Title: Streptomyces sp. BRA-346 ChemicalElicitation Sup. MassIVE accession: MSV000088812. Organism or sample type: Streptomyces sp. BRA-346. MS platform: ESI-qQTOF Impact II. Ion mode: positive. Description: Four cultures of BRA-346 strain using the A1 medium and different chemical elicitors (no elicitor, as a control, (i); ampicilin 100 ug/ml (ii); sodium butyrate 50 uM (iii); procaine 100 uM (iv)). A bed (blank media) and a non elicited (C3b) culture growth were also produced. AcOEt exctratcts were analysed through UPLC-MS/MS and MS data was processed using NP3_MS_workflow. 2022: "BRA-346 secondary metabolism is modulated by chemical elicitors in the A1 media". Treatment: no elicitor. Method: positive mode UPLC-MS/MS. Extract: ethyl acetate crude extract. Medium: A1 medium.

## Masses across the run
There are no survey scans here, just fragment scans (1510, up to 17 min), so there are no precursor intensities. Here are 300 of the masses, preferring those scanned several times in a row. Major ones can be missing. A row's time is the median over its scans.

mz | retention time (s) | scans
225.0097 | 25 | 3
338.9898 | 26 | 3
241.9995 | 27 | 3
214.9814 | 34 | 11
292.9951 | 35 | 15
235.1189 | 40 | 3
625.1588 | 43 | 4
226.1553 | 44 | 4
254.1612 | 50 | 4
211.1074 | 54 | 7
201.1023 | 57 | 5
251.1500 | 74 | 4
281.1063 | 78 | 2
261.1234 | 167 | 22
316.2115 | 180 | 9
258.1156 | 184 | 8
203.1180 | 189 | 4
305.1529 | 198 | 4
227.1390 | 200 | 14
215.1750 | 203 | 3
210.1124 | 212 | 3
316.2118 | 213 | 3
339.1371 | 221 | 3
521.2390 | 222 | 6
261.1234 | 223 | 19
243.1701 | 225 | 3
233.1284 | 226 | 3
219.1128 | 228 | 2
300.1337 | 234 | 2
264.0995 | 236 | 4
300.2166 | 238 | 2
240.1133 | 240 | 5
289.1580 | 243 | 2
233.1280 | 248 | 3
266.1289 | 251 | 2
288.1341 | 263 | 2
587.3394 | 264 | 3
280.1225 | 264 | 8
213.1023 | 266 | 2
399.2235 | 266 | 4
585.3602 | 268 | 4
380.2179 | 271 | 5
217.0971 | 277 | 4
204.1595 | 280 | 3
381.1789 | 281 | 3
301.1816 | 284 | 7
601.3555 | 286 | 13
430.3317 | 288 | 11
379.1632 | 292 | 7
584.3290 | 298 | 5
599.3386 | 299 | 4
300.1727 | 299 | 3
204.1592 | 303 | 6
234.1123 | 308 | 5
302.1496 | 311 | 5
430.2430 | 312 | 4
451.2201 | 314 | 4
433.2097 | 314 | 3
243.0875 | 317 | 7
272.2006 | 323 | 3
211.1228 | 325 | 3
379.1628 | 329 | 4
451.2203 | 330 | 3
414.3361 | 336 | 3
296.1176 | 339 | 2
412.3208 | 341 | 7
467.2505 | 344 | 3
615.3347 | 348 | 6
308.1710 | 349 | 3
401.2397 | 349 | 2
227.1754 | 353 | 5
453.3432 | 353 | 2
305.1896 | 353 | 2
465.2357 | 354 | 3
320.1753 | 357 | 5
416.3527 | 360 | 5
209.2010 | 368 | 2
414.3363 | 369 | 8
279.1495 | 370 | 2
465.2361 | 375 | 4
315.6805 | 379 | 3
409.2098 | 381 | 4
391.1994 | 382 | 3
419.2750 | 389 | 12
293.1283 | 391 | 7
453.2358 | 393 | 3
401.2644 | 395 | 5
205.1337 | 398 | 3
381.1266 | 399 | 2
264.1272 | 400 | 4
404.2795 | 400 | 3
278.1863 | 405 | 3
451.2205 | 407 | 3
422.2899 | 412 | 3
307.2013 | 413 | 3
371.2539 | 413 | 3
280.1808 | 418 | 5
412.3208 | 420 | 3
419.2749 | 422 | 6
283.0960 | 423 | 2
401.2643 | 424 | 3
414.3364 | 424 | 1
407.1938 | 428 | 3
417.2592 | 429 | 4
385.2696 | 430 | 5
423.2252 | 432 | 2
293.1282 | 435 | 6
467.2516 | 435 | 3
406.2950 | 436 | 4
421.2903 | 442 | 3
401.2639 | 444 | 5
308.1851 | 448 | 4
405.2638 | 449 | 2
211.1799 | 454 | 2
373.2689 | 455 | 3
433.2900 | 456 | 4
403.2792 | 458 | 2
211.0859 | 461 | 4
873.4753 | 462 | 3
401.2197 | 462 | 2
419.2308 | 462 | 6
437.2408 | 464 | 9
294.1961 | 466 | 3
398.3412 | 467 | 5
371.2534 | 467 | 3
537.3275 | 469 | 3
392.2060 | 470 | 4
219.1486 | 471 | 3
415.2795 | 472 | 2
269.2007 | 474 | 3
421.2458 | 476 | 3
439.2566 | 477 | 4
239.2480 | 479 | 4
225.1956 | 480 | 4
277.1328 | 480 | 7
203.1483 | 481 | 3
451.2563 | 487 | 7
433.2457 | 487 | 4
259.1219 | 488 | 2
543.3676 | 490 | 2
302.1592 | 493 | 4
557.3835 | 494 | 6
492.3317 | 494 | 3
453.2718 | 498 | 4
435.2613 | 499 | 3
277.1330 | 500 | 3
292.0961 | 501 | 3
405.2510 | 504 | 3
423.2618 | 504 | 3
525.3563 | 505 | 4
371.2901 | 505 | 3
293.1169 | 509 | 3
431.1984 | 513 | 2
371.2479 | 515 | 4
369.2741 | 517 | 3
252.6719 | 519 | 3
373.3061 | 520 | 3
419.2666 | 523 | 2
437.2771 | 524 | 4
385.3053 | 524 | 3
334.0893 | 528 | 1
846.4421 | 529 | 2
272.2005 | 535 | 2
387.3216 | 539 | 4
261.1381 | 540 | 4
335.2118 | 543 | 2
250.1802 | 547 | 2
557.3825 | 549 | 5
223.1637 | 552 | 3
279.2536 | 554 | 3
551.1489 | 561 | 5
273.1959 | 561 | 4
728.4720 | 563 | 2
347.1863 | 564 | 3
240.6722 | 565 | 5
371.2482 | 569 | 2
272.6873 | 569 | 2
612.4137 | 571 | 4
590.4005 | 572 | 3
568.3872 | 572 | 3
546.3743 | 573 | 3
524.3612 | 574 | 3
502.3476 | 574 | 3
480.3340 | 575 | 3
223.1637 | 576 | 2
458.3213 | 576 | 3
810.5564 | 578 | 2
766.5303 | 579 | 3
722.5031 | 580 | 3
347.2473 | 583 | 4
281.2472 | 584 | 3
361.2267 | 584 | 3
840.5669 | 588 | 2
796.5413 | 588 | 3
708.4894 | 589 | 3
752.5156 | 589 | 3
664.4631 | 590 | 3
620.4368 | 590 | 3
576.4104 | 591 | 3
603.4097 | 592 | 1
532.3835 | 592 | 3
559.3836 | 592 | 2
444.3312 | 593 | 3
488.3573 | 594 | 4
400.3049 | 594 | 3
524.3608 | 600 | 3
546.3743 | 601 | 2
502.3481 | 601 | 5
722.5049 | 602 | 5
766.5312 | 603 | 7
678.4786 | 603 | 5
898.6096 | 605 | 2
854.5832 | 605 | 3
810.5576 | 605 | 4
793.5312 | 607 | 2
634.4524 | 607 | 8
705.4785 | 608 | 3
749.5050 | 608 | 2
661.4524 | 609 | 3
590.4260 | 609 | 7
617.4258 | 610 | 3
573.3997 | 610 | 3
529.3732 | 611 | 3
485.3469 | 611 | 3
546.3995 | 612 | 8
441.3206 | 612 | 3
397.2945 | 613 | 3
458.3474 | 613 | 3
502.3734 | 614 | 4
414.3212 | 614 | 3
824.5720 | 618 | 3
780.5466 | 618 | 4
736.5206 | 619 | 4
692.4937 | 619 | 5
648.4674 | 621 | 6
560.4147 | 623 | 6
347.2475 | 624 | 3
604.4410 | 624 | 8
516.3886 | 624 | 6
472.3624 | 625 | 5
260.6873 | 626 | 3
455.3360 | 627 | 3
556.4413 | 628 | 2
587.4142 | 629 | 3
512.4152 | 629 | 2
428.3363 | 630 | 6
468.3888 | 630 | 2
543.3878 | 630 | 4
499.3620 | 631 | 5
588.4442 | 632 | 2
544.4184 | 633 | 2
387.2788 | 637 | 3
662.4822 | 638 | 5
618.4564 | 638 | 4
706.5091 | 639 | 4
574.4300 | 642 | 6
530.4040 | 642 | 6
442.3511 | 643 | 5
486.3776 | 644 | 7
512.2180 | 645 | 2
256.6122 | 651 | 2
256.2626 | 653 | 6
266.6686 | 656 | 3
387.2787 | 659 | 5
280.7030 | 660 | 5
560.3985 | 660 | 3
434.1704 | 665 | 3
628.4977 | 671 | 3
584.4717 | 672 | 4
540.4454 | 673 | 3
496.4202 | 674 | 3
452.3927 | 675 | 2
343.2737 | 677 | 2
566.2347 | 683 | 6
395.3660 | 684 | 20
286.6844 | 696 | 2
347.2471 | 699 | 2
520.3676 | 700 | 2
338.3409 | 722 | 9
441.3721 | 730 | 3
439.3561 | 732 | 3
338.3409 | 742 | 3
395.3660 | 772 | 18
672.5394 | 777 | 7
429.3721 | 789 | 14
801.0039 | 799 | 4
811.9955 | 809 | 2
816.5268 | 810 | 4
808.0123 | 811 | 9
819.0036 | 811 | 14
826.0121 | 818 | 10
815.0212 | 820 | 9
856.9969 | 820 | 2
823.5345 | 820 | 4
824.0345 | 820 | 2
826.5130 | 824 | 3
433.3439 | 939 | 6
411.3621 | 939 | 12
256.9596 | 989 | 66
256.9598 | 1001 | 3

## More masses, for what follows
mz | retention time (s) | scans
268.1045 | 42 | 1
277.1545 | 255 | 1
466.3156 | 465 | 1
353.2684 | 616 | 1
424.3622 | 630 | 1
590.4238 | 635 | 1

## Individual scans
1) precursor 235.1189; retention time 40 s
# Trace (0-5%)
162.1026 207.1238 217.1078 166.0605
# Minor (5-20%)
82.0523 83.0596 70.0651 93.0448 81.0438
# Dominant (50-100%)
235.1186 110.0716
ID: Neutral formula C11H14N4O2 ([M+H]+); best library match Cyclo(his-pro), SMILES O=C1NC(Cc2cnc[nH]2)C(=O)N2CCCC12.
Peak formulas, by exact mass:
235.1186: C11H15N4O2+ (precursor)
217.1078: C11H13N4O+ (H2O lost)
207.1238: C10H15N4O+ (CO lost)
166.0605: C7H8N3O2+ (C4H7N lost)
162.1026: C9H12N3+ (C2H3NO2 lost)
110.0716: C5H8N3+ (C6H7NO2 lost)
93.0448: C5H5N2+ (C6H10N2O2 lost)
83.0596: C4H7N2+ (C7H8N2O2 lost)
81.0438: C4H5N2+ (C7H10N2O2 lost)
70.0651: C4H8N+ (C7H7N3O2 lost)

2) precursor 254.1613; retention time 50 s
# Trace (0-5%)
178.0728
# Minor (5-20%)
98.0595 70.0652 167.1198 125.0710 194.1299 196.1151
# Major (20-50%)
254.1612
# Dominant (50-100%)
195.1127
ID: [M+H]+ of C11H19N5O2; a weak lead is Verpacamide A, NC(N)=NCCCC1NC(=O)C2CCCN2C1=O or something close to it.
Peak formulas, by exact mass:
254.1612: C11H20N5O2+ (precursor)
195.1127: C10H15N2O2+ (CH5N3 lost)
125.0710: C6H9N2O+ (C5H11N3O lost)
98.0595: C5H8NO+ (C6H12N4O lost)
70.0652: C4H8N+ (C7H12N4O2 lost)

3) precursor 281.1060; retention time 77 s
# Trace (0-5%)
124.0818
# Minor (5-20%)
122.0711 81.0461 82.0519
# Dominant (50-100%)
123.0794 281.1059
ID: [M+H]+ of C12H16N4O2S; best candidate, uncertain: Cc1ncc(Cn2c(C)c(CCO)sc2=O)c(N)n1.
Candidates for C12H16N4O2S [M+H]+, with the chance of each:
Cc1ncc(Cn2c(C)c(CCO)sc2=O)c(N)n1 0.66
other 0.34
Peak formulas, by exact mass:
281.1059: C12H17N4O2S+ (precursor)
123.0794: C6H9N3+•
122.0711: C6H8N3+ (C6H9NO2S lost)

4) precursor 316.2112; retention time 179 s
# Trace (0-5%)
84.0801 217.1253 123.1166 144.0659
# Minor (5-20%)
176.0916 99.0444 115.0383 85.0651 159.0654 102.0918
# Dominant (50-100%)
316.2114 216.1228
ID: [M+H]+ of C16H29NO5; best candidate, uncertain: COC(=O)CCC(=O)OCCN1C(C)(C)CC(O)CC1(C)C.
Candidates for C16H29NO5 [M+H]+, with the chance of each:
COC(=O)CCC(=O)OCCN1C(C)(C)CC(O)CC1(C)C 0.65
C=C(CC(=O)OC)OOCCN1C(C)(C)CC(O)CC1(C)C 0.06
COC(=O)CCC(=O)OCCN1C(C)(C)CCC(O)C1(C)C 0.03
other 0.26
Peak formulas, by exact mass:
316.2114: C16H30NO5+ (precursor)
216.1228: C10H18NO4+ (C6H12O lost)
176.0916: C7H14NO4+ (C9H16O lost)
159.0654: C7H11O4+ (C9H19NO lost)
115.0383: C5H7O3+
102.0918: C5H12NO+
99.0444: C5H7O2+
85.0651: C5H9O+
84.0801: C5H10N+

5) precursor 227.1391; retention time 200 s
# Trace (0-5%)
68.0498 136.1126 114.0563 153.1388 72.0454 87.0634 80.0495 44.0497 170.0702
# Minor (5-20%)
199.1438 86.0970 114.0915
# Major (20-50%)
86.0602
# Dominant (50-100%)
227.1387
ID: [M+H]+, C11H18N2O3, CC(C)CC1NC(=O)C2CC(O)CN2C1=O, cyclo(L-Leu-L-4-Hyp) [level 2] Isomers are not excluded.
Peak formulas, by exact mass:
227.1387: C11H19N2O3+ (precursor)
199.1438: C10H19N2O2+ (CO lost)
153.1388: C9H17N2+ (C2H2O3 lost)
136.1126: C9H14N+ (C2H5NO3 lost)
114.0915: C6H12NO+ (C5H7NO2 lost)
86.0970: C5H12N+ (C6H7NO3 lost)
86.0602: C4H8NO+ (C7H11NO2 lost)
80.0495: C5H6N+ (C6H13NO3 lost)
68.0498: C4H6N+ (C7H13NO3 lost)
44.0497: C2H6N+ (C9H13NO3 lost)

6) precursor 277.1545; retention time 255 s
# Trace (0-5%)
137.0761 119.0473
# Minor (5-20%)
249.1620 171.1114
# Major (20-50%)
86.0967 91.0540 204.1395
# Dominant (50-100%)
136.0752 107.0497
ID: Cyclo(Tyr-Leu), C15H20N2O3, [M+H]+, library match (level 2). SMILES CC(C)CC1NC(=O)C(Cc2ccc(O)cc2)NC1=O Regioisomers cannot be ruled out by MS2.
Peak formulas, by exact mass:
136.0752: C8H10NO+ (C7H11NO2 lost)
107.0497: C7H7O+ (C8H14N2O2 lost)
91.0540: C7H7+ (C8H14N2O3 lost)
86.0967: C5H12N+ (C10H9NO3 lost)

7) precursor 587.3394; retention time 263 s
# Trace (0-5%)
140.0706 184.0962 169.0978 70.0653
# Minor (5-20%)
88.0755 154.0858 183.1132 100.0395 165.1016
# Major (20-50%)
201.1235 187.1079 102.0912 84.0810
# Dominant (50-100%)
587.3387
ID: Putatively desmethylenylnocardamine (C26H46N6O9, [M+H]+): O=C1CCC(=O)N(O)CCCCCNC(=O)CCC(=O)N(O)CCCCNC(=O)CCC(=O)N(O)CCCCCN1.
Peak formulas, by exact mass:
587.3387: C26H47N6O9+ (precursor)
201.1235: C9H17N2O3+
187.1079: C8H15N2O3+
184.0962: C9H14NO3+
183.1132: C9H15N2O2+
169.0978: C8H13N2O2+
165.1016: C9H13N2O+
154.0858: C8H12NO2+
140.0706: C7H10NO2+
102.0912: C5H12NO+
100.0395: C4H6NO2+
88.0755: C4H10NO+
84.0810: C5H10N+
70.0653: C4H8N+

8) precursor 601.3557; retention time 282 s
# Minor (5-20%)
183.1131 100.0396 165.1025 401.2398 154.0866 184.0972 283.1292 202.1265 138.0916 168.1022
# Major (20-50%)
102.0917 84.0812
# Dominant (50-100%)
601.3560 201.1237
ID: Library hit: deferrioxamine E; C27H48N6O9; [M+H]+; O=C1CCC(=O)N(O)CCCCCNC(=O)CCC(=O)N(O)CCCCCNC(=O)CCC(=O)N(O)CCCCCN1.
Peak formulas, by exact mass:
601.3560: C27H49N6O9+ (precursor)
401.2398: C18H33N4O6+
201.1237: C9H17N2O3+
184.0972: C9H14NO3+
183.1131: C9H15N2O2+
168.1022: C9H14NO2+
165.1025: C9H13N2O+
154.0866: C8H12NO2+
138.0916: C8H12NO+
102.0917: C5H12NO+
100.0396: C4H6NO2+
84.0812: C5H10N+

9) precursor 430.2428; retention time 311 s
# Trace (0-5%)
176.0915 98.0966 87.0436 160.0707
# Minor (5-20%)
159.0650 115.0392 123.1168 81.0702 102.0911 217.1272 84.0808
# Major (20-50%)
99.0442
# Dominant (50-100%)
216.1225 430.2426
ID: Likely COC(=O)CCC(=O)OCCN1C(C)(C)CC(OC(=O)CCC(=O)OC)CC1(C)C (C21H35NO8, [M+H]+).
Candidates for C21H35NO8 [M+H]+, with the chance of each:
COC(=O)CCC(=O)OCCN1C(C)(C)CC(OC(=O)CCC(=O)OC)CC1(C)C 0.78
other 0.22
Peak formulas, by exact mass:
430.2426: C21H36NO8+ (precursor)
216.1225: C10H18NO4+
159.0650: C7H11O4+ (*CCOC(=O)CCC(=O)OC)
123.1168: C9H15+
115.0392: C5H7O3+ (*C(=O)CCC(=O)OC)
102.0911: C5H12NO+
99.0442: C5H7O2+
84.0808: C5H10N+ tetrahydropyridinium (piperidine type)
81.0702: C6H9+

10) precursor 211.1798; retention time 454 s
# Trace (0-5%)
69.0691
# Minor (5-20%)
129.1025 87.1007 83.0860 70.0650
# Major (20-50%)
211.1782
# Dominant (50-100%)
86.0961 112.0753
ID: Likely N-cyclohexylpiperidine-1-carboxamide, O=C(NC1CCCCC1)N1CCCCC1 (C12H22N2O, [M+H]+).
Candidates for C12H22N2O [M+H]+, with the chance of each:
N-cyclohexylpiperidine-1-carboxamide, O=C(NC1CCCCC1)N1CCCCC1 0.72
other 0.28
Peak formulas, by exact mass:
211.1782: C12H23N2O+ (precursor)
129.1025: C6H13N2O+ (*NC(=O)N1CCCCC1)
112.0753: C6H10NO+ (*C(=O)N1CCCCC1)
86.0961: C5H12N+ (*N1CCCCC1)
83.0860: C6H11+ (*C1CCCCC1)
70.0650: C4H8N+ (C8H15NO lost)
69.0691: C5H9+ (C7H14N2O lost)

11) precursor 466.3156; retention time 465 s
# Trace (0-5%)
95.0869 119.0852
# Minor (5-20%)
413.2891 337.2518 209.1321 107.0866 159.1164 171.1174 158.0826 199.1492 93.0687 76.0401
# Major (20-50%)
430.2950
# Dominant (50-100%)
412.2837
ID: glycocholic acid, C26H43NO6, [M+H]+, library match (level 2). SMILES CC(CCC(=O)NCC(=O)O)C1CCC2C3C(O)CC4CC(O)CCC4(C)C3CC(O)C12C Isomers are not excluded.
Peak formulas, by exact mass:
430.2950: C26H40NO4+ (2 H2O lost)
412.2837: C26H38NO3+ (3 H2O lost)
337.2518: C24H33O+
209.1321: C16H17+
171.1174: C13H15+
159.1164: C12H15+
119.0852: C9H11+
76.0401: C2H6NO2+

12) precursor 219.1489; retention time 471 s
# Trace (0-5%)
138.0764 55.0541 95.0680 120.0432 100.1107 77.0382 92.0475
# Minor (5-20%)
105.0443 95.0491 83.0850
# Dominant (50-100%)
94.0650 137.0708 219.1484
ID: Likely 1-cyclohexyl-3-phenylurea, O=C(Nc1ccccc1)NC1CCCCC1 (C13H18N2O, [M+H]+).
Candidates for C13H18N2O [M+H]+, with the chance of each:
1-cyclohexyl-3-phenylurea, O=C(Nc1ccccc1)NC1CCCCC1 0.76
other 0.24
Peak formulas, by exact mass:
219.1484: C13H19N2O+ (precursor)
137.0708: C7H9N2O+ (C6H10 lost)
105.0443: C6H5N2+ (C7H14O lost)
95.0491: C6H7O+ (C7H12N2 lost)
94.0650: C6H8N+ (C7H11NO lost)
83.0850: C6H11+ (C7H8N2O lost)

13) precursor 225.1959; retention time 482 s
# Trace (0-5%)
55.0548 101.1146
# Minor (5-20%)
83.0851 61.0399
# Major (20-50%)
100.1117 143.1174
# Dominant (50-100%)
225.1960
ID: C13H24N2O, seen as [M+H]+; assigned to Dicyclohexylurea, O=C(NC1CCCCC1)NC1CCCCC1.
Candidates for C13H24N2O [M+H]+, with the chance of each:
Dicyclohexylurea, O=C(NC1CCCCC1)NC1CCCCC1 0.99
other 0.01
Peak formulas, by exact mass:
225.1960: C13H25N2O+ (precursor)
143.1174: C7H15N2O+ (*NC(=O)NC1CCCCC1)
100.1117: C6H14N+ (*NC1CCCCC1)
83.0851: C6H11+ (*C1CCCCC1)
55.0548: C4H7+ (C9H18N2O lost)

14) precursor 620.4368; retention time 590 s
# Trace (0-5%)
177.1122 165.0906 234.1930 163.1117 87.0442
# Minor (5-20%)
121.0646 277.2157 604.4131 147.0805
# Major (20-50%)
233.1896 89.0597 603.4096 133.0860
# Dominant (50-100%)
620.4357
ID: [M+NH4]+ of C32H58O10; best candidate, uncertain: Igepal CA, CC(C)(C)CC(C)(C)c1ccc(OCCOCCOCCOCCOCCOCCOCCOCCOCCO)cc1.
Candidates for C32H58O10 [M+NH4]+, with the chance of each:
Igepal CA, CC(C)(C)CC(C)(C)c1ccc(OCCOCCOCCOCCOCCOCCOCCOCCOCCO)cc1 0.58
CCCCCCCCc1ccc(OCCOCCOCCOCCOCCOCCOCCOCCOCCO)cc1 0.13
other 0.29
Peak formulas, by exact mass:
620.4357: C32H62NO10+ (precursor)
603.4096: C32H59O10+ (NH3 lost)
277.2157: C18H29O2+
233.1896: C16H25O+
177.1122: C8H17O4+
165.0906: C10H13O2+
163.1117: C11H15O+
147.0805: C10H11O+
133.0860: C6H13O3+
121.0646: C8H9O+
89.0597: C4H9O2+
87.0442: C4H7O2+

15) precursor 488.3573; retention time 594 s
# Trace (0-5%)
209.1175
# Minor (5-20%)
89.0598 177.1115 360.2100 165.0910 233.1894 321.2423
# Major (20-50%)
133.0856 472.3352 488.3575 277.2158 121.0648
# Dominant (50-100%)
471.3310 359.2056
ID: Likely CC(C)(C)CC(C)(C)c1ccc(OCCOCCOCCOCCOCCOCCO)cc1 (C26H46O7, [M+NH4]+).
Candidates for C26H46O7 [M+NH4]+, with the chance of each:
CC(C)(C)CC(C)(C)c1ccc(OCCOCCOCCOCCOCCOCCO)cc1 0.77
other 0.23
Peak formulas, by exact mass:
488.3575: C26H50NO7+ (precursor)
471.3310: C26H47O7+ (NH3 lost)
359.2056: C18H31O7+ (*c1ccc(OCCOCCOCCOCCOCCOCCO)cc1)
233.1894: C16H25O+ (*CCOc1ccc(C(C)(C)CC(C)(C)C)cc1)
209.1175: C12H17O3+
165.0910: C10H13O2+
121.0648: C8H9O+

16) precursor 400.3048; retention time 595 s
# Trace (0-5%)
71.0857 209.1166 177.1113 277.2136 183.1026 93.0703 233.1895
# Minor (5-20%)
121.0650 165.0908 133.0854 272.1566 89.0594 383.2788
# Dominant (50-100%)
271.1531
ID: Likely Triton X-45(n=4), CC(C)(C)CC(C)(C)c1ccc(OCCOCCOCCOCCO)cc1 (C22H38O5, [M+NH4]+).
Candidates for C22H38O5 [M+NH4]+, with the chance of each:
Triton X-45(n=4), CC(C)(C)CC(C)(C)c1ccc(OCCOCCOCCOCCO)cc1 0.78
other 0.22
Peak formulas, by exact mass:
383.2788: C22H39O5+ (NH3 lost)
271.1531: C14H23O5+ (*c1ccc(OCCOCCOCCOCCO)cc1)
165.0908: C10H13O2+
121.0650: C8H9O+
71.0857: C5H11+ (*CC(C)(C)C)

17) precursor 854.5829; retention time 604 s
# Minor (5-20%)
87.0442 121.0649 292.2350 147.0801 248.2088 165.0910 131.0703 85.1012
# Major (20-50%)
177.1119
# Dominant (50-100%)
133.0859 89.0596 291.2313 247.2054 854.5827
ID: [M+NH4]+ of C43H80O15; a weak lead is CCCCCCCCCc1ccc(OCCOCCOCCOCCOCCOCCOCCOCCOCCOCCOCCOCCOCCOCCO)cc1 or something close to it.
Candidates for C43H80O15 [M+NH4]+, with the chance of each:
CCCCCCCCCc1ccc(OCCOCCOCCOCCOCCOCCOCCOCCOCCOCCOCCOCCOCCOCCO)cc1 0.41
CCCCCCC(C)(C)c1ccc(OCCOCCOCCOCCOCCOCCOCCOCCOCCOCCOCCOCCOCCOCCO)cc1 0.19
other 0.40
Peak formulas, by exact mass:
854.5827: C43H84NO15+ (precursor)
291.2313: C19H31O2+
247.2054: C17H27O+
177.1119: C8H17O4+
165.0910: C10H13O2+
147.0801: C10H11O+
133.0859: C6H13O3+
131.0703: C6H11O3+
121.0649: C8H9O+
89.0596: C4H9O2+
87.0442: C4H7O2+
85.1012: C6H13+

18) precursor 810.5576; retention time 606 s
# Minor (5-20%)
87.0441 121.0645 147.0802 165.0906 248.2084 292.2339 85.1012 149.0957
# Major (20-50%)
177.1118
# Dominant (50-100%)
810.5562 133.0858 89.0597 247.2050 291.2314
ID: [M+NH4]+ of C41H76O14; a weak lead is CCCCCCCCCc1ccc(OCCOCCOCCOCCOCCOCCOCCOCCOCCOCCOCCOCCOCCO)cc1 or something close to it.
Candidates for C41H76O14 [M+NH4]+, with the chance of each:
CCCCCCCCCc1ccc(OCCOCCOCCOCCOCCOCCOCCOCCOCCOCCOCCOCCOCCO)cc1 0.23
CCCCCCC(C)(C)c1ccc(OCCOCCOCCOCCOCCOCCOCCOCCOCCOCCOCCOCCOCCO)cc1 0.05
CCC(C)CCC(CC)c1ccc(OCCOCCOCCOCCOCCOCCOCCOCCOCCOCCOCCOCCOCCO)cc1 0.05
CCCCCC(C)(CC)c1ccc(OCCOCCOCCOCCOCCOCCOCCOCCOCCOCCOCCOCCOCCO)cc1 0.03
other 0.64
Peak formulas, by exact mass:
810.5562: C41H80NO14+ (precursor)
291.2314: C19H31O2+
247.2050: C17H27O+
177.1118: C8H17O4+
165.0906: C10H13O2+
149.0957: C10H13O+
147.0802: C10H11O+
133.0858: C6H13O3+
121.0645: C8H9O+
89.0597: C4H9O2+
87.0441: C4H7O2+
85.1012: C6H13+

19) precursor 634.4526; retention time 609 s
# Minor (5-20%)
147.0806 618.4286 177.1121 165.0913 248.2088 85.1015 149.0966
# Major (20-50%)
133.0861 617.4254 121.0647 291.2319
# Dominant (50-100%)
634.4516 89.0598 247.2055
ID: Tentative: Nonoxynol-9 (C33H60O10, [M+NH4]+), CCCCCCCCCc1ccc(OCCOCCOCCOCCOCCOCCOCCOCCOCCO)cc1, or a close isomer.
Peak formulas, by exact mass:
634.4516: C33H64NO10+ (precursor)
617.4254: C33H61O10+ (NH3 lost)
291.2319: C19H31O2+
247.2055: C17H27O+
177.1121: C8H17O4+
165.0913: C10H13O2+
149.0966: C10H13O+
147.0806: C10H11O+
133.0861: C6H13O3+
121.0647: C8H9O+
89.0598: C4H9O2+
85.1015: C6H13+

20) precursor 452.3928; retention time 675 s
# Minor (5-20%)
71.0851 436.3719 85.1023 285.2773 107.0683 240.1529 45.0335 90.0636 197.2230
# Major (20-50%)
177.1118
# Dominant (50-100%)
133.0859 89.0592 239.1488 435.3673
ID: Likely CCCCCCCCCCCCCCOCCOCCOCCOCCOCCO or a close isomer (C24H50O6, [M+NH4]+).
Peak formulas, by exact mass:
435.3673: C24H51O6+ (NH3 lost)
239.1488: C10H23O6+
71.0851: C5H11+
45.0335: C2H5O+

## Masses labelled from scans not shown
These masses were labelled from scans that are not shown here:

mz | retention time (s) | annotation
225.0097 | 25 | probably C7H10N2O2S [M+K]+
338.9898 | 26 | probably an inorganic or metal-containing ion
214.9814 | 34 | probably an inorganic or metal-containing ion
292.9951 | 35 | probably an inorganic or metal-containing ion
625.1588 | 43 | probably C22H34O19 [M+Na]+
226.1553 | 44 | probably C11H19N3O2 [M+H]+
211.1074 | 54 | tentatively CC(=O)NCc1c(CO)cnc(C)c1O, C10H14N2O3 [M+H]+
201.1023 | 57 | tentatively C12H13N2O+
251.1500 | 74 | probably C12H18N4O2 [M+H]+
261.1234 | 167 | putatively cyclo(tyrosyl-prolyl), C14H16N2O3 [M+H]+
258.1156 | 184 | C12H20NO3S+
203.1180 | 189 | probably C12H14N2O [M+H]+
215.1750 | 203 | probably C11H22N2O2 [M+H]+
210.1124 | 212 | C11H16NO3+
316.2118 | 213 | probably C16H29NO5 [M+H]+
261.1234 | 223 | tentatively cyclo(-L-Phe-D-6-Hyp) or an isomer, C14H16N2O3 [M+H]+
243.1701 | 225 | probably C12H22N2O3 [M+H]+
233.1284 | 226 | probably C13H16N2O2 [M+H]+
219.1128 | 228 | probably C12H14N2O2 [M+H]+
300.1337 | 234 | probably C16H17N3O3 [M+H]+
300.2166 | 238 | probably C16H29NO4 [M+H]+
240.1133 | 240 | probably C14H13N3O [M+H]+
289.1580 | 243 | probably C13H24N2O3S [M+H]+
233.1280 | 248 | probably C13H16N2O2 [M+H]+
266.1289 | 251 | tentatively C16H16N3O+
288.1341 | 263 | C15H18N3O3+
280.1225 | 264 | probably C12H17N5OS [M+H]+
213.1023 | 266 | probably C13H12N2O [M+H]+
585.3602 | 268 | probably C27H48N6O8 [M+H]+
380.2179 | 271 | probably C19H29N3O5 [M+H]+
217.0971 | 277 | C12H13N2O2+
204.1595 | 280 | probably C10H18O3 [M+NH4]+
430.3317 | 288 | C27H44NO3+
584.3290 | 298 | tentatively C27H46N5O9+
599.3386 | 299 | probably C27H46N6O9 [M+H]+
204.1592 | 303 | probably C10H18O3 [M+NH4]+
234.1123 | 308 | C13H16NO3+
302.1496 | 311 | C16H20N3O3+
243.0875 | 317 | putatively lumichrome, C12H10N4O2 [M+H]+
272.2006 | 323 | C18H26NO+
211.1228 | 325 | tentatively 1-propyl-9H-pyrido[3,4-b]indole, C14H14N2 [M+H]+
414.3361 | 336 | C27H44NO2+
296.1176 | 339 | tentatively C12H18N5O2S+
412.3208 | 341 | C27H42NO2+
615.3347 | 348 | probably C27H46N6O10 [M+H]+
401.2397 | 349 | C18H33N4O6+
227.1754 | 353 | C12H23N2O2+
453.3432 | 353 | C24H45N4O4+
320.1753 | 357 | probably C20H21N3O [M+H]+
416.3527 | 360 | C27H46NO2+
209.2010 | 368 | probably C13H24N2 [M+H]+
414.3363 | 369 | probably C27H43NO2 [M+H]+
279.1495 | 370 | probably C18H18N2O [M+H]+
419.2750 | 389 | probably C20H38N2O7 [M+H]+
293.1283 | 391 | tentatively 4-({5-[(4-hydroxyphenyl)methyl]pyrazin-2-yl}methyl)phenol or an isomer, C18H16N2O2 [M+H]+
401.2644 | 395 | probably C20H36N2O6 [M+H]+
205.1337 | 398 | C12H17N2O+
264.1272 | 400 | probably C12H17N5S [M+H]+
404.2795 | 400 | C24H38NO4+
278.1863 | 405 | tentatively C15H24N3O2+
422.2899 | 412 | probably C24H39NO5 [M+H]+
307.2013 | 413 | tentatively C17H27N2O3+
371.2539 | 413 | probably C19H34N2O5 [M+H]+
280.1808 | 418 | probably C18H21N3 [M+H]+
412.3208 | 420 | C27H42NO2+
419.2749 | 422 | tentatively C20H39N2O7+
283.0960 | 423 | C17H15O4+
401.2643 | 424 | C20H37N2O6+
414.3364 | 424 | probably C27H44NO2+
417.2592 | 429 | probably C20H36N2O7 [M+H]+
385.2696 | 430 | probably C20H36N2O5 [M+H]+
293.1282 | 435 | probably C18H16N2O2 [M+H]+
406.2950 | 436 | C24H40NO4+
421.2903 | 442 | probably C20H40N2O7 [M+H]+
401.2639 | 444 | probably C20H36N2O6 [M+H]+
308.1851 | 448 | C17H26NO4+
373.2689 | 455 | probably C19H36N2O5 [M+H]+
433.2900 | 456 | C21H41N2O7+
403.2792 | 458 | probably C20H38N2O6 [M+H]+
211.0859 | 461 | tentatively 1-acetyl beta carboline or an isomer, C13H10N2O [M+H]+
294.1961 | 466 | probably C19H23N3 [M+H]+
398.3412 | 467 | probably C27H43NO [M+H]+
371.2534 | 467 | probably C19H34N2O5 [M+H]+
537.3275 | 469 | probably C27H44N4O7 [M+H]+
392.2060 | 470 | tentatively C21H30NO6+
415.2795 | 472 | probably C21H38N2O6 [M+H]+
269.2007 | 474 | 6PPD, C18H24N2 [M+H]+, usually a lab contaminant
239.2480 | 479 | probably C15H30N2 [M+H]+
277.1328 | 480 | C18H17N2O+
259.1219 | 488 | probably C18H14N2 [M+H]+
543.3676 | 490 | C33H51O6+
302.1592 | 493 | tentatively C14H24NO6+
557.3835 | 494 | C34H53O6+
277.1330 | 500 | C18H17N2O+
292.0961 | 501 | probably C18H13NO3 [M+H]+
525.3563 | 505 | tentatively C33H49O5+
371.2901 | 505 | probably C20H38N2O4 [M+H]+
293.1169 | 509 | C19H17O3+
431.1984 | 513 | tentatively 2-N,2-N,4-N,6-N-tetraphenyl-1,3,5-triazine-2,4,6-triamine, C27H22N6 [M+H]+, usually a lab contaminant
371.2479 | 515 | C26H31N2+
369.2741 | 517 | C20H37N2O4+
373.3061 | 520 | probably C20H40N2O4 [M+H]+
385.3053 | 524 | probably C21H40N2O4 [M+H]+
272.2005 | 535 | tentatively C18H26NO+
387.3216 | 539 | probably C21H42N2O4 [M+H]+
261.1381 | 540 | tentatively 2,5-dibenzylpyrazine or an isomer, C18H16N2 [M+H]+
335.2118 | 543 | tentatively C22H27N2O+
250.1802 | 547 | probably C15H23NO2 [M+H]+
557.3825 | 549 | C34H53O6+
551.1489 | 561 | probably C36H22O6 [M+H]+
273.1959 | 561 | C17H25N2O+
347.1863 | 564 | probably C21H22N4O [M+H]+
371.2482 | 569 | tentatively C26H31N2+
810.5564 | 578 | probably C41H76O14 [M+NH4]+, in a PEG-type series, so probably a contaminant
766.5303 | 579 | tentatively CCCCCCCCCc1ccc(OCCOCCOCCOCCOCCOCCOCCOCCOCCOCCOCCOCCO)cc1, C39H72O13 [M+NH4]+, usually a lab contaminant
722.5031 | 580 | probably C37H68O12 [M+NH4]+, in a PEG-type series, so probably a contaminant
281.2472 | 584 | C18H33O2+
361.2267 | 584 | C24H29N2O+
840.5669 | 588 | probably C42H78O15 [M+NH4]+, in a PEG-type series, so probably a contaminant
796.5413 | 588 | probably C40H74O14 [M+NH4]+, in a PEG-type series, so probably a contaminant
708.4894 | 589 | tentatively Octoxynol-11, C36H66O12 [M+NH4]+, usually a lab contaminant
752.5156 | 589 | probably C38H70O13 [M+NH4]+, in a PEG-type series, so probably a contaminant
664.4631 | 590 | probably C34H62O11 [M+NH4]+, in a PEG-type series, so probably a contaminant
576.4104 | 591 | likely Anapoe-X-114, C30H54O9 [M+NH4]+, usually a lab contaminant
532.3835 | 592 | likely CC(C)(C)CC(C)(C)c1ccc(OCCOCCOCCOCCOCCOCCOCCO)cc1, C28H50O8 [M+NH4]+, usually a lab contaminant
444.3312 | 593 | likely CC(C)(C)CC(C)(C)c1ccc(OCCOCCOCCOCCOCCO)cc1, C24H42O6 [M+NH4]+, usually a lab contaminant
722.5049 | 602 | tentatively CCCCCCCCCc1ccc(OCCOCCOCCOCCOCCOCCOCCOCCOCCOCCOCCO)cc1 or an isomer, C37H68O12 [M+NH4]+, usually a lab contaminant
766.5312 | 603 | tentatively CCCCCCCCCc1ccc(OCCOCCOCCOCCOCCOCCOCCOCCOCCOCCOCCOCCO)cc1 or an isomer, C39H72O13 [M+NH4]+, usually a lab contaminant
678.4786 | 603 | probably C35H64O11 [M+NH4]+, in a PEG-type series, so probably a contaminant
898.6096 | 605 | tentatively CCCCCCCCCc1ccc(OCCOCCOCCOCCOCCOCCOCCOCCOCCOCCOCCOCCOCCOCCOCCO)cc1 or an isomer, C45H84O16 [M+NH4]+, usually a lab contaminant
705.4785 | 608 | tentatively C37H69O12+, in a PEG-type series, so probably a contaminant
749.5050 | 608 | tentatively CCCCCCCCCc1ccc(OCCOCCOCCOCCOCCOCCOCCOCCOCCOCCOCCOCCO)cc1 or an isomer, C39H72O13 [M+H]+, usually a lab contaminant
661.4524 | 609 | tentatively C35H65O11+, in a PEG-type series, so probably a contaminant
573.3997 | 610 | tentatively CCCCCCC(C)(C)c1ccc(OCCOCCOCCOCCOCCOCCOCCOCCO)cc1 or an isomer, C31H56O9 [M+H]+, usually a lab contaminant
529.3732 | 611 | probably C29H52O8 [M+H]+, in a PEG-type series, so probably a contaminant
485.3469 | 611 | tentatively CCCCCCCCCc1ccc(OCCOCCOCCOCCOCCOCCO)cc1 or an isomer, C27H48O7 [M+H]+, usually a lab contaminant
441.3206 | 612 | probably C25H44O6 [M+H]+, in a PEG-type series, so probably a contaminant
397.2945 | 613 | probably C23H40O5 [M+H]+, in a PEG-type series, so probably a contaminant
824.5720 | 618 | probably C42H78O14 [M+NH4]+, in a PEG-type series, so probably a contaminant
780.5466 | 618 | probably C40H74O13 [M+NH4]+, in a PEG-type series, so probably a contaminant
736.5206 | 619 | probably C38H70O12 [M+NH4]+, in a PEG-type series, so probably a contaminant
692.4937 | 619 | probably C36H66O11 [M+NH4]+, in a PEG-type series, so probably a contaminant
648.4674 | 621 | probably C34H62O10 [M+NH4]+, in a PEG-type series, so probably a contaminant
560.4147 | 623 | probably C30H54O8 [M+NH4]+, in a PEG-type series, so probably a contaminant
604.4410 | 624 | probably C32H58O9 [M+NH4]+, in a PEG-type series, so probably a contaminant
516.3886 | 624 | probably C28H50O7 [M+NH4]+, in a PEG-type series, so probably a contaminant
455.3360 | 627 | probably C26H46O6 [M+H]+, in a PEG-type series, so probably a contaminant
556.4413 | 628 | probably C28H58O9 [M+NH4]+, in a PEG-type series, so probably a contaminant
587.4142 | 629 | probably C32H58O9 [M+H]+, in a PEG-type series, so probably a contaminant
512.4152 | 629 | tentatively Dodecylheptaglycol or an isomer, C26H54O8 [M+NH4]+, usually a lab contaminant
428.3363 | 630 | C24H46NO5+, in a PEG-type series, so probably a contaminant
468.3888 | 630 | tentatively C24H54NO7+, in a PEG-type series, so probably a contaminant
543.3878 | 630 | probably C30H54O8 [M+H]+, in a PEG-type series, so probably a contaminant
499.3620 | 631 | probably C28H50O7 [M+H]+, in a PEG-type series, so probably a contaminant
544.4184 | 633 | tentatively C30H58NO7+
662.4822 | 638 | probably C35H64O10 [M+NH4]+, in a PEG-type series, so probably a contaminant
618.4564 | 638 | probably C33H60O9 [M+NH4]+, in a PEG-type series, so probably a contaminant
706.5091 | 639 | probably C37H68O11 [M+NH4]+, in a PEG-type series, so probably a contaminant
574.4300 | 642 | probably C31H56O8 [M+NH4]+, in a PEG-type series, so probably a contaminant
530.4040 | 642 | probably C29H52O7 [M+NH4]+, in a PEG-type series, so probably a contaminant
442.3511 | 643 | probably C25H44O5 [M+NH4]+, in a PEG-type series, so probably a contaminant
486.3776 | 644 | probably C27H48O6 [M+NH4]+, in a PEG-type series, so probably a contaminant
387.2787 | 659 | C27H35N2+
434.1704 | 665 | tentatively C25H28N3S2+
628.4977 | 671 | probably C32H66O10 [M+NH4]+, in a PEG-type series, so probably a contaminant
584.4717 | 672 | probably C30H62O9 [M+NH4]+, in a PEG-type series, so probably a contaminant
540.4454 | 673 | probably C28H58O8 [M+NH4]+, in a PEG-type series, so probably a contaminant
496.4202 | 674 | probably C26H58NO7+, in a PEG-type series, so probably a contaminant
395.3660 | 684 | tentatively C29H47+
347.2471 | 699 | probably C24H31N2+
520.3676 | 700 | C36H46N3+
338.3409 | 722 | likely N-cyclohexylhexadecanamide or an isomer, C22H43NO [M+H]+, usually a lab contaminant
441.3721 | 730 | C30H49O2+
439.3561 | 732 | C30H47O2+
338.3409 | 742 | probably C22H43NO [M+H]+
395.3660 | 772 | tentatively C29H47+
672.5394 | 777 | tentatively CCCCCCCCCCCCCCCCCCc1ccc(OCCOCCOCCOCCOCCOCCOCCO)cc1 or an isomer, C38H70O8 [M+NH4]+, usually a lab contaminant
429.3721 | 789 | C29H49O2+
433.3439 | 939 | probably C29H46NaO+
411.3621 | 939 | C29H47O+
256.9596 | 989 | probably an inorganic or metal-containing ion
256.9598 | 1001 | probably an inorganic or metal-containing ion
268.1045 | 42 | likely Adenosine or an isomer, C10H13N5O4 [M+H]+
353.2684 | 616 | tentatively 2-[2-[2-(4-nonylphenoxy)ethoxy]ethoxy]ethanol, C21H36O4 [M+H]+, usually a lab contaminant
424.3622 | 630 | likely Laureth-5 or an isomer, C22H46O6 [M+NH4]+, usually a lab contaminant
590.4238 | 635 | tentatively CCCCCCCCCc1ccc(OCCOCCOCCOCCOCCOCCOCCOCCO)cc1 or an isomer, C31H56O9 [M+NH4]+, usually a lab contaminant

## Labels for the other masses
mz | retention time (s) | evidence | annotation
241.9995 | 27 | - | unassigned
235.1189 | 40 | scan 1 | putatively Cyclo(his-pro), C11H14N4O2 [M+H]+
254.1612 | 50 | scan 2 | tentatively Verpacamide A or an isomer, C11H19N5O2 [M+H]+
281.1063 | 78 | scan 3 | tentatively Cc1ncc(Cn2c(C)c(CCO)sc2=O)c(N)n1, C12H16N4O2S [M+H]+
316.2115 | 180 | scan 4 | tentatively COC(=O)CCC(=O)OCCN1C(C)(C)CC(O)CC1(C)C, C16H29NO5 [M+H]+, usually a lab contaminant
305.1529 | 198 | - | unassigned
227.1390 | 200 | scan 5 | putatively cyclo(L-Leu-L-4-Hyp) or an isomer, C11H18N2O3 [M+H]+
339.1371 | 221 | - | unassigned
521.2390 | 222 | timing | probably [2M+H]+ of the molecule that gives 261.1234 (tentatively cyclo(-L-Phe-D-6-Hyp) or an isomer)
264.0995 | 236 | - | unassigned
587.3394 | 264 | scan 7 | putatively desmethylenylnocardamine, C26H46N6O9 [M+H]+
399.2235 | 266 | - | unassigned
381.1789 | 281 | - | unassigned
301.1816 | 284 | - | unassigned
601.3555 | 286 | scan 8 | putatively deferrioxamine E, C27H48N6O9 [M+H]+
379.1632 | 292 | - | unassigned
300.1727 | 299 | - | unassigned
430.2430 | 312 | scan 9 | likely COC(=O)CCC(=O)OCCN1C(C)(C)CC(OC(=O)CCC(=O)OC)CC1(C)C, C21H35NO8 [M+H]+, usually a lab contaminant
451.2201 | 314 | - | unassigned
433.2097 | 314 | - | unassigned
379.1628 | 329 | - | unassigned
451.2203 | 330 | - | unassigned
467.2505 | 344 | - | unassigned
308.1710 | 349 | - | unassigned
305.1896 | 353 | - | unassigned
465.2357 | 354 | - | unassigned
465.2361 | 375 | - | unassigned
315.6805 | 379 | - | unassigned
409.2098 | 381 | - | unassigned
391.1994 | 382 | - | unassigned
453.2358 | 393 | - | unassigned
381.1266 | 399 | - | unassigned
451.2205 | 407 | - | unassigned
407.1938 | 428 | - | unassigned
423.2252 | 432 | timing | probably [M+K]+ of the molecule that gives 385.2696 (C20H36N2O5)
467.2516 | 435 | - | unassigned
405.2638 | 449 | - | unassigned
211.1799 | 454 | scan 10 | likely N-cyclohexylpiperidine-1-carboxamide, C12H22N2O [M+H]+, usually a lab contaminant
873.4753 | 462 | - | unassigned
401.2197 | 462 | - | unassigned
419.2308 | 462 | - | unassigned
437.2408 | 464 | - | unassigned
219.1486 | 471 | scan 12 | likely 1-cyclohexyl-3-phenylurea, C13H18N2O [M+H]+
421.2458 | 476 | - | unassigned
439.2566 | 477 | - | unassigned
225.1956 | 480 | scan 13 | Dicyclohexylurea, C13H24N2O [M+H]+, usually a lab contaminant
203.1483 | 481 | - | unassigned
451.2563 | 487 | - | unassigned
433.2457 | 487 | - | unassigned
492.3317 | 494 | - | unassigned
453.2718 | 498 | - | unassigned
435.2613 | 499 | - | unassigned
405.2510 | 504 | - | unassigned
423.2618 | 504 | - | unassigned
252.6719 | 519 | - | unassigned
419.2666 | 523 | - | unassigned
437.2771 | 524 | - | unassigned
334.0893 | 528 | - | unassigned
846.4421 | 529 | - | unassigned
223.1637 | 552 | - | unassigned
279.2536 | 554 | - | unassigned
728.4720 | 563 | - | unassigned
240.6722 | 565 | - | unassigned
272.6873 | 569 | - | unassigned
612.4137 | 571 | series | probably a PEG-type polymer or detergent, in a series 44.026 Da apart in neutral mass
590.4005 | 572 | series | probably a PEG-type polymer or detergent, in a series 44.026 Da apart in neutral mass
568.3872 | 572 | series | probably a PEG-type polymer or detergent, in a series 44.026 Da apart in neutral mass
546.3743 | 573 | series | probably a PEG-type polymer or detergent, in a series 44.026 Da apart in neutral mass
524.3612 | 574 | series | probably a PEG-type polymer or detergent, in a series 44.026 Da apart in neutral mass
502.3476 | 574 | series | probably a PEG-type polymer or detergent, in a series 44.026 Da apart in neutral mass
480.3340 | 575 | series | probably a PEG-type polymer or detergent, in a series 44.026 Da apart in neutral mass
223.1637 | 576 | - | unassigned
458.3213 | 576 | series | probably a PEG-type polymer or detergent, in a series 44.026 Da apart in neutral mass
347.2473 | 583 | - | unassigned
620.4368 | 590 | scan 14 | tentatively Igepal CA, C32H58O10 [M+NH4]+, usually a lab contaminant
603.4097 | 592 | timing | probably [M+H]+ of the molecule that gives 620.4368 (tentatively Igepal CA), usually a lab contaminant
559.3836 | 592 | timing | probably [M+H]+ of the molecule that gives 576.4104 (likely Anapoe-X-114), usually a lab contaminant
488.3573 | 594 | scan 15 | likely CC(C)(C)CC(C)(C)c1ccc(OCCOCCOCCOCCOCCOCCO)cc1, C26H46O7 [M+NH4]+, usually a lab contaminant
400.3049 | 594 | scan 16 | likely Triton X-45(n=4), C22H38O5 [M+NH4]+, usually a lab contaminant
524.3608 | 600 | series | probably a PEG-type polymer or detergent, in a series 44.026 Da apart in neutral mass
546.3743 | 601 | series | probably a PEG-type polymer or detergent, in a series 44.026 Da apart in neutral mass
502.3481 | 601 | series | probably a PEG-type polymer or detergent, in a series 44.026 Da apart in neutral mass
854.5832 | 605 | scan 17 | tentatively CCCCCCCCCc1ccc(OCCOCCOCCOCCOCCOCCOCCOCCOCCOCCOCCOCCOCCOCCO)cc1 or an isomer, C43H80O15 [M+NH4]+, usually a lab contaminant
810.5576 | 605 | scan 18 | tentatively CCCCCCCCCc1ccc(OCCOCCOCCOCCOCCOCCOCCOCCOCCOCCOCCOCCOCCO)cc1 or an isomer, C41H76O14 [M+NH4]+, usually a lab contaminant
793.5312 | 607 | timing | probably [M+H]+ of the molecule that gives 810.5576 (C41H76O14), usually a lab contaminant
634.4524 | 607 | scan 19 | tentatively Nonoxynol-9 or an isomer, C33H60O10 [M+NH4]+, usually a lab contaminant
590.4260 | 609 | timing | probably [M+NH4]+ of the molecule that gives 573.3997 (C31H56O9), usually a lab contaminant
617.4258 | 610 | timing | probably [M+H]+ of the molecule that gives 634.4524 (tentatively Nonoxynol-9 or an isomer), usually a lab contaminant
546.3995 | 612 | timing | probably [M+NH4]+ of the molecule that gives 529.3732 (C29H52O8), in a PEG-type series, so probably a contaminant
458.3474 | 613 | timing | probably [M+NH4]+ of the molecule that gives 441.3206 (C25H44O6), in a PEG-type series, so probably a contaminant
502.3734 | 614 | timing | probably [M+NH4]+ of the molecule that gives 485.3469 (tentatively CCCCCCCCCc1ccc(OCCOCCOCCOCCOCCOCCO)cc1 or an isomer), usually a lab contaminant
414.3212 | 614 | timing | probably [M+NH4]+ of the molecule that gives 397.2945 (C23H40O5), in a PEG-type series, so probably a contaminant
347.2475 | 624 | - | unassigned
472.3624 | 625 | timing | probably [M+NH4]+ of the molecule that gives 455.3360 (C26H46O6), in a PEG-type series, so probably a contaminant
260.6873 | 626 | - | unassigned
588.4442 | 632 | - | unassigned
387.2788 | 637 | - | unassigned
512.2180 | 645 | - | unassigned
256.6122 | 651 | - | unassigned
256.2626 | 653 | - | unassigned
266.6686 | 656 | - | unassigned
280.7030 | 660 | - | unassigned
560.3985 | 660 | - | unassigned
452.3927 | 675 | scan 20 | likely CCCCCCCCCCCCCCOCCOCCOCCOCCOCCO or an isomer, C24H50O6 [M+NH4]+, usually a lab contaminant
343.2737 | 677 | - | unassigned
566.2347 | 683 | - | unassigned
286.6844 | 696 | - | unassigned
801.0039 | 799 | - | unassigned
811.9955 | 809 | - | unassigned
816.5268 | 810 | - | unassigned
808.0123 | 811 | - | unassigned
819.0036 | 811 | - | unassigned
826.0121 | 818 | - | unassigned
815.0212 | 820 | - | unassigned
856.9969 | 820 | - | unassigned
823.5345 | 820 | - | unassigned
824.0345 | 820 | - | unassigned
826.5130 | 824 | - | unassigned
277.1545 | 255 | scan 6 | putatively Cyclo(Tyr-Leu) or an isomer, C15H20N2O3 [M+H]+
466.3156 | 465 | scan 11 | putatively glycocholic acid, C26H43NO6 [M+H]+

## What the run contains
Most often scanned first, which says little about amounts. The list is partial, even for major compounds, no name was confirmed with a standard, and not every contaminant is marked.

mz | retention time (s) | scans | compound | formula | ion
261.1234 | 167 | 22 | putatively cyclo(tyrosyl-prolyl) | C14H16N2O3 | [M+H]+
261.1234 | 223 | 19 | tentatively cyclo(-L-Phe-D-6-Hyp) or an isomer | C14H16N2O3 | [M+H]+
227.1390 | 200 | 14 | putatively cyclo(L-Leu-L-4-Hyp) or an isomer | C11H18N2O3 | [M+H]+
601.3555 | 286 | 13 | putatively deferrioxamine E | C27H48N6O9 | [M+H]+
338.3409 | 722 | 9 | likely N-cyclohexylhexadecanamide or an isomer, usually a lab contaminant | C22H43NO | [M+H]+
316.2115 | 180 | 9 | tentatively COC(=O)CCC(=O)OCCN1C(C)(C)CC(O)CC1(C)C, usually a lab contaminant | C16H29NO5 | [M+H]+
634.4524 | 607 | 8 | tentatively Nonoxynol-9 or an isomer, usually a lab contaminant | C33H60O10 | [M+NH4]+
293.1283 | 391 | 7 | tentatively 4-({5-[(4-hydroxyphenyl)methyl]pyrazin-2-yl}methyl)phenol or an isomer | C18H16N2O2 | [M+H]+
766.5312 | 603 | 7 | tentatively CCCCCCCCCc1ccc(OCCOCCOCCOCCOCCOCCOCCOCCOCCOCCOCCOCCO)cc1 or an isomer, usually a lab contaminant | C39H72O13 | [M+NH4]+
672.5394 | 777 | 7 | tentatively CCCCCCCCCCCCCCCCCCc1ccc(OCCOCCOCCOCCOCCOCCOCCO)cc1 or an isomer, usually a lab contaminant | C38H70O8 | [M+NH4]+
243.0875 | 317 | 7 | putatively lumichrome | C12H10N4O2 | [M+H]+
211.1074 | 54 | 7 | tentatively CC(=O)NCc1c(CO)cnc(C)c1O | C10H14N2O3 | [M+H]+
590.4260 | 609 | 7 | tentatively CCCCCCC(C)(C)c1ccc(OCCOCCOCCOCCOCCOCCOCCOCCO)cc1 or an isomer, usually a lab contaminant | C31H56O9 | probably [M+NH4]+
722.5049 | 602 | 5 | tentatively CCCCCCCCCc1ccc(OCCOCCOCCOCCOCCOCCOCCOCCOCCOCCOCCO)cc1 or an isomer, usually a lab contaminant | C37H68O12 | [M+NH4]+
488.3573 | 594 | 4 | likely CC(C)(C)CC(C)(C)c1ccc(OCCOCCOCCOCCOCCOCCO)cc1, usually a lab contaminant | C26H46O7 | [M+NH4]+
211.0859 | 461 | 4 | tentatively 1-acetyl beta carboline or an isomer | C13H10N2O | [M+H]+
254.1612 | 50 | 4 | tentatively Verpacamide A or an isomer | C11H19N5O2 | [M+H]+
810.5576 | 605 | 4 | tentatively CCCCCCCCCc1ccc(OCCOCCOCCOCCOCCOCCOCCOCCOCCOCCOCCOCCOCCO)cc1 or an isomer, usually a lab contaminant | C41H76O14 | [M+NH4]+
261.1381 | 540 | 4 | tentatively 2,5-dibenzylpyrazine or an isomer | C18H16N2 | [M+H]+
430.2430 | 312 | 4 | likely COC(=O)CCC(=O)OCCN1C(C)(C)CC(OC(=O)CCC(=O)OC)CC1(C)C, usually a lab contaminant | C21H35NO8 | [M+H]+
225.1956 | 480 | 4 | Dicyclohexylurea, usually a lab contaminant | C13H24N2O | [M+H]+
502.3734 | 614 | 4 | tentatively CCCCCCCCCc1ccc(OCCOCCOCCOCCOCCOCCO)cc1 or an isomer, usually a lab contaminant | C27H48O7 | probably [M+NH4]+
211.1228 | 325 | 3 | tentatively 1-propyl-9H-pyrido[3,4-b]indole | C14H14N2 | [M+H]+
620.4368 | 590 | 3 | tentatively Igepal CA, usually a lab contaminant | C32H58O10 | [M+NH4]+
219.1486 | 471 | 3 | likely 1-cyclohexyl-3-phenylurea | C13H18N2O | [M+H]+
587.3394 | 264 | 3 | putatively desmethylenylnocardamine | C26H46N6O9 | [M+H]+
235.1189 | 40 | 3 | putatively Cyclo(his-pro) | C11H14N4O2 | [M+H]+
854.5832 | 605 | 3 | tentatively CCCCCCCCCc1ccc(OCCOCCOCCOCCOCCOCCOCCOCCOCCOCCOCCOCCOCCOCCO)cc1 or an isomer, usually a lab contaminant | C43H80O15 | [M+NH4]+
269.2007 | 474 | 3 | 6PPD, usually a lab contaminant | C18H24N2 | [M+H]+
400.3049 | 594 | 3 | likely Triton X-45(n=4), usually a lab contaminant | C22H38O5 | [M+NH4]+
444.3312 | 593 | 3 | likely CC(C)(C)CC(C)(C)c1ccc(OCCOCCOCCOCCOCCO)cc1, usually a lab contaminant | C24H42O6 | [M+NH4]+
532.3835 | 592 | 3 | likely CC(C)(C)CC(C)(C)c1ccc(OCCOCCOCCOCCOCCOCCOCCO)cc1, usually a lab contaminant | C28H50O8 | [M+NH4]+
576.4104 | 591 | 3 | likely Anapoe-X-114, usually a lab contaminant | C30H54O9 | [M+NH4]+
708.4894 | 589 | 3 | tentatively Octoxynol-11, usually a lab contaminant | C36H66O12 | [M+NH4]+
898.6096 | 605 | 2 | tentatively CCCCCCCCCc1ccc(OCCOCCOCCOCCOCCOCCOCCOCCOCCOCCOCCOCCOCCOCCOCCO)cc1 or an isomer, usually a lab contaminant | C45H84O16 | [M+NH4]+
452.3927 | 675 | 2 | likely CCCCCCCCCCCCCCOCCOCCOCCOCCOCCO or an isomer, usually a lab contaminant | C24H50O6 | [M+NH4]+
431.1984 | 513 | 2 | tentatively 2-N,2-N,4-N,6-N-tetraphenyl-1,3,5-triazine-2,4,6-triamine, usually a lab contaminant | C27H22N6 | [M+H]+
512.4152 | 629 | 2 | tentatively Dodecylheptaglycol or an isomer, usually a lab contaminant | C26H54O8 | [M+NH4]+
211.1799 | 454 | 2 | likely N-cyclohexylpiperidine-1-carboxamide, usually a lab contaminant | C12H22N2O | [M+H]+
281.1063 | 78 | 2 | tentatively Cc1ncc(Cn2c(C)c(CCO)sc2=O)c(N)n1 | C12H16N4O2S | [M+H]+
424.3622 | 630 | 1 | likely Laureth-5 or an isomer, usually a lab contaminant | C22H46O6 | [M+NH4]+
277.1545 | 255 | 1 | putatively Cyclo(Tyr-Leu) or an isomer | C15H20N2O3 | [M+H]+
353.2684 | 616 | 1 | tentatively 2-[2-[2-(4-nonylphenoxy)ethoxy]ethoxy]ethanol, usually a lab contaminant | C21H36O4 | [M+H]+
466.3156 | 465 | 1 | putatively glycocholic acid | C26H43NO6 | [M+H]+
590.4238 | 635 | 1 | tentatively CCCCCCCCCc1ccc(OCCOCCOCCOCCOCCOCCOCCOCCO)cc1 or an isomer, usually a lab contaminant | C31H56O9 | [M+NH4]+
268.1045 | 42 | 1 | likely Adenosine or an isomer | C10H13N5O4 | [M+H]+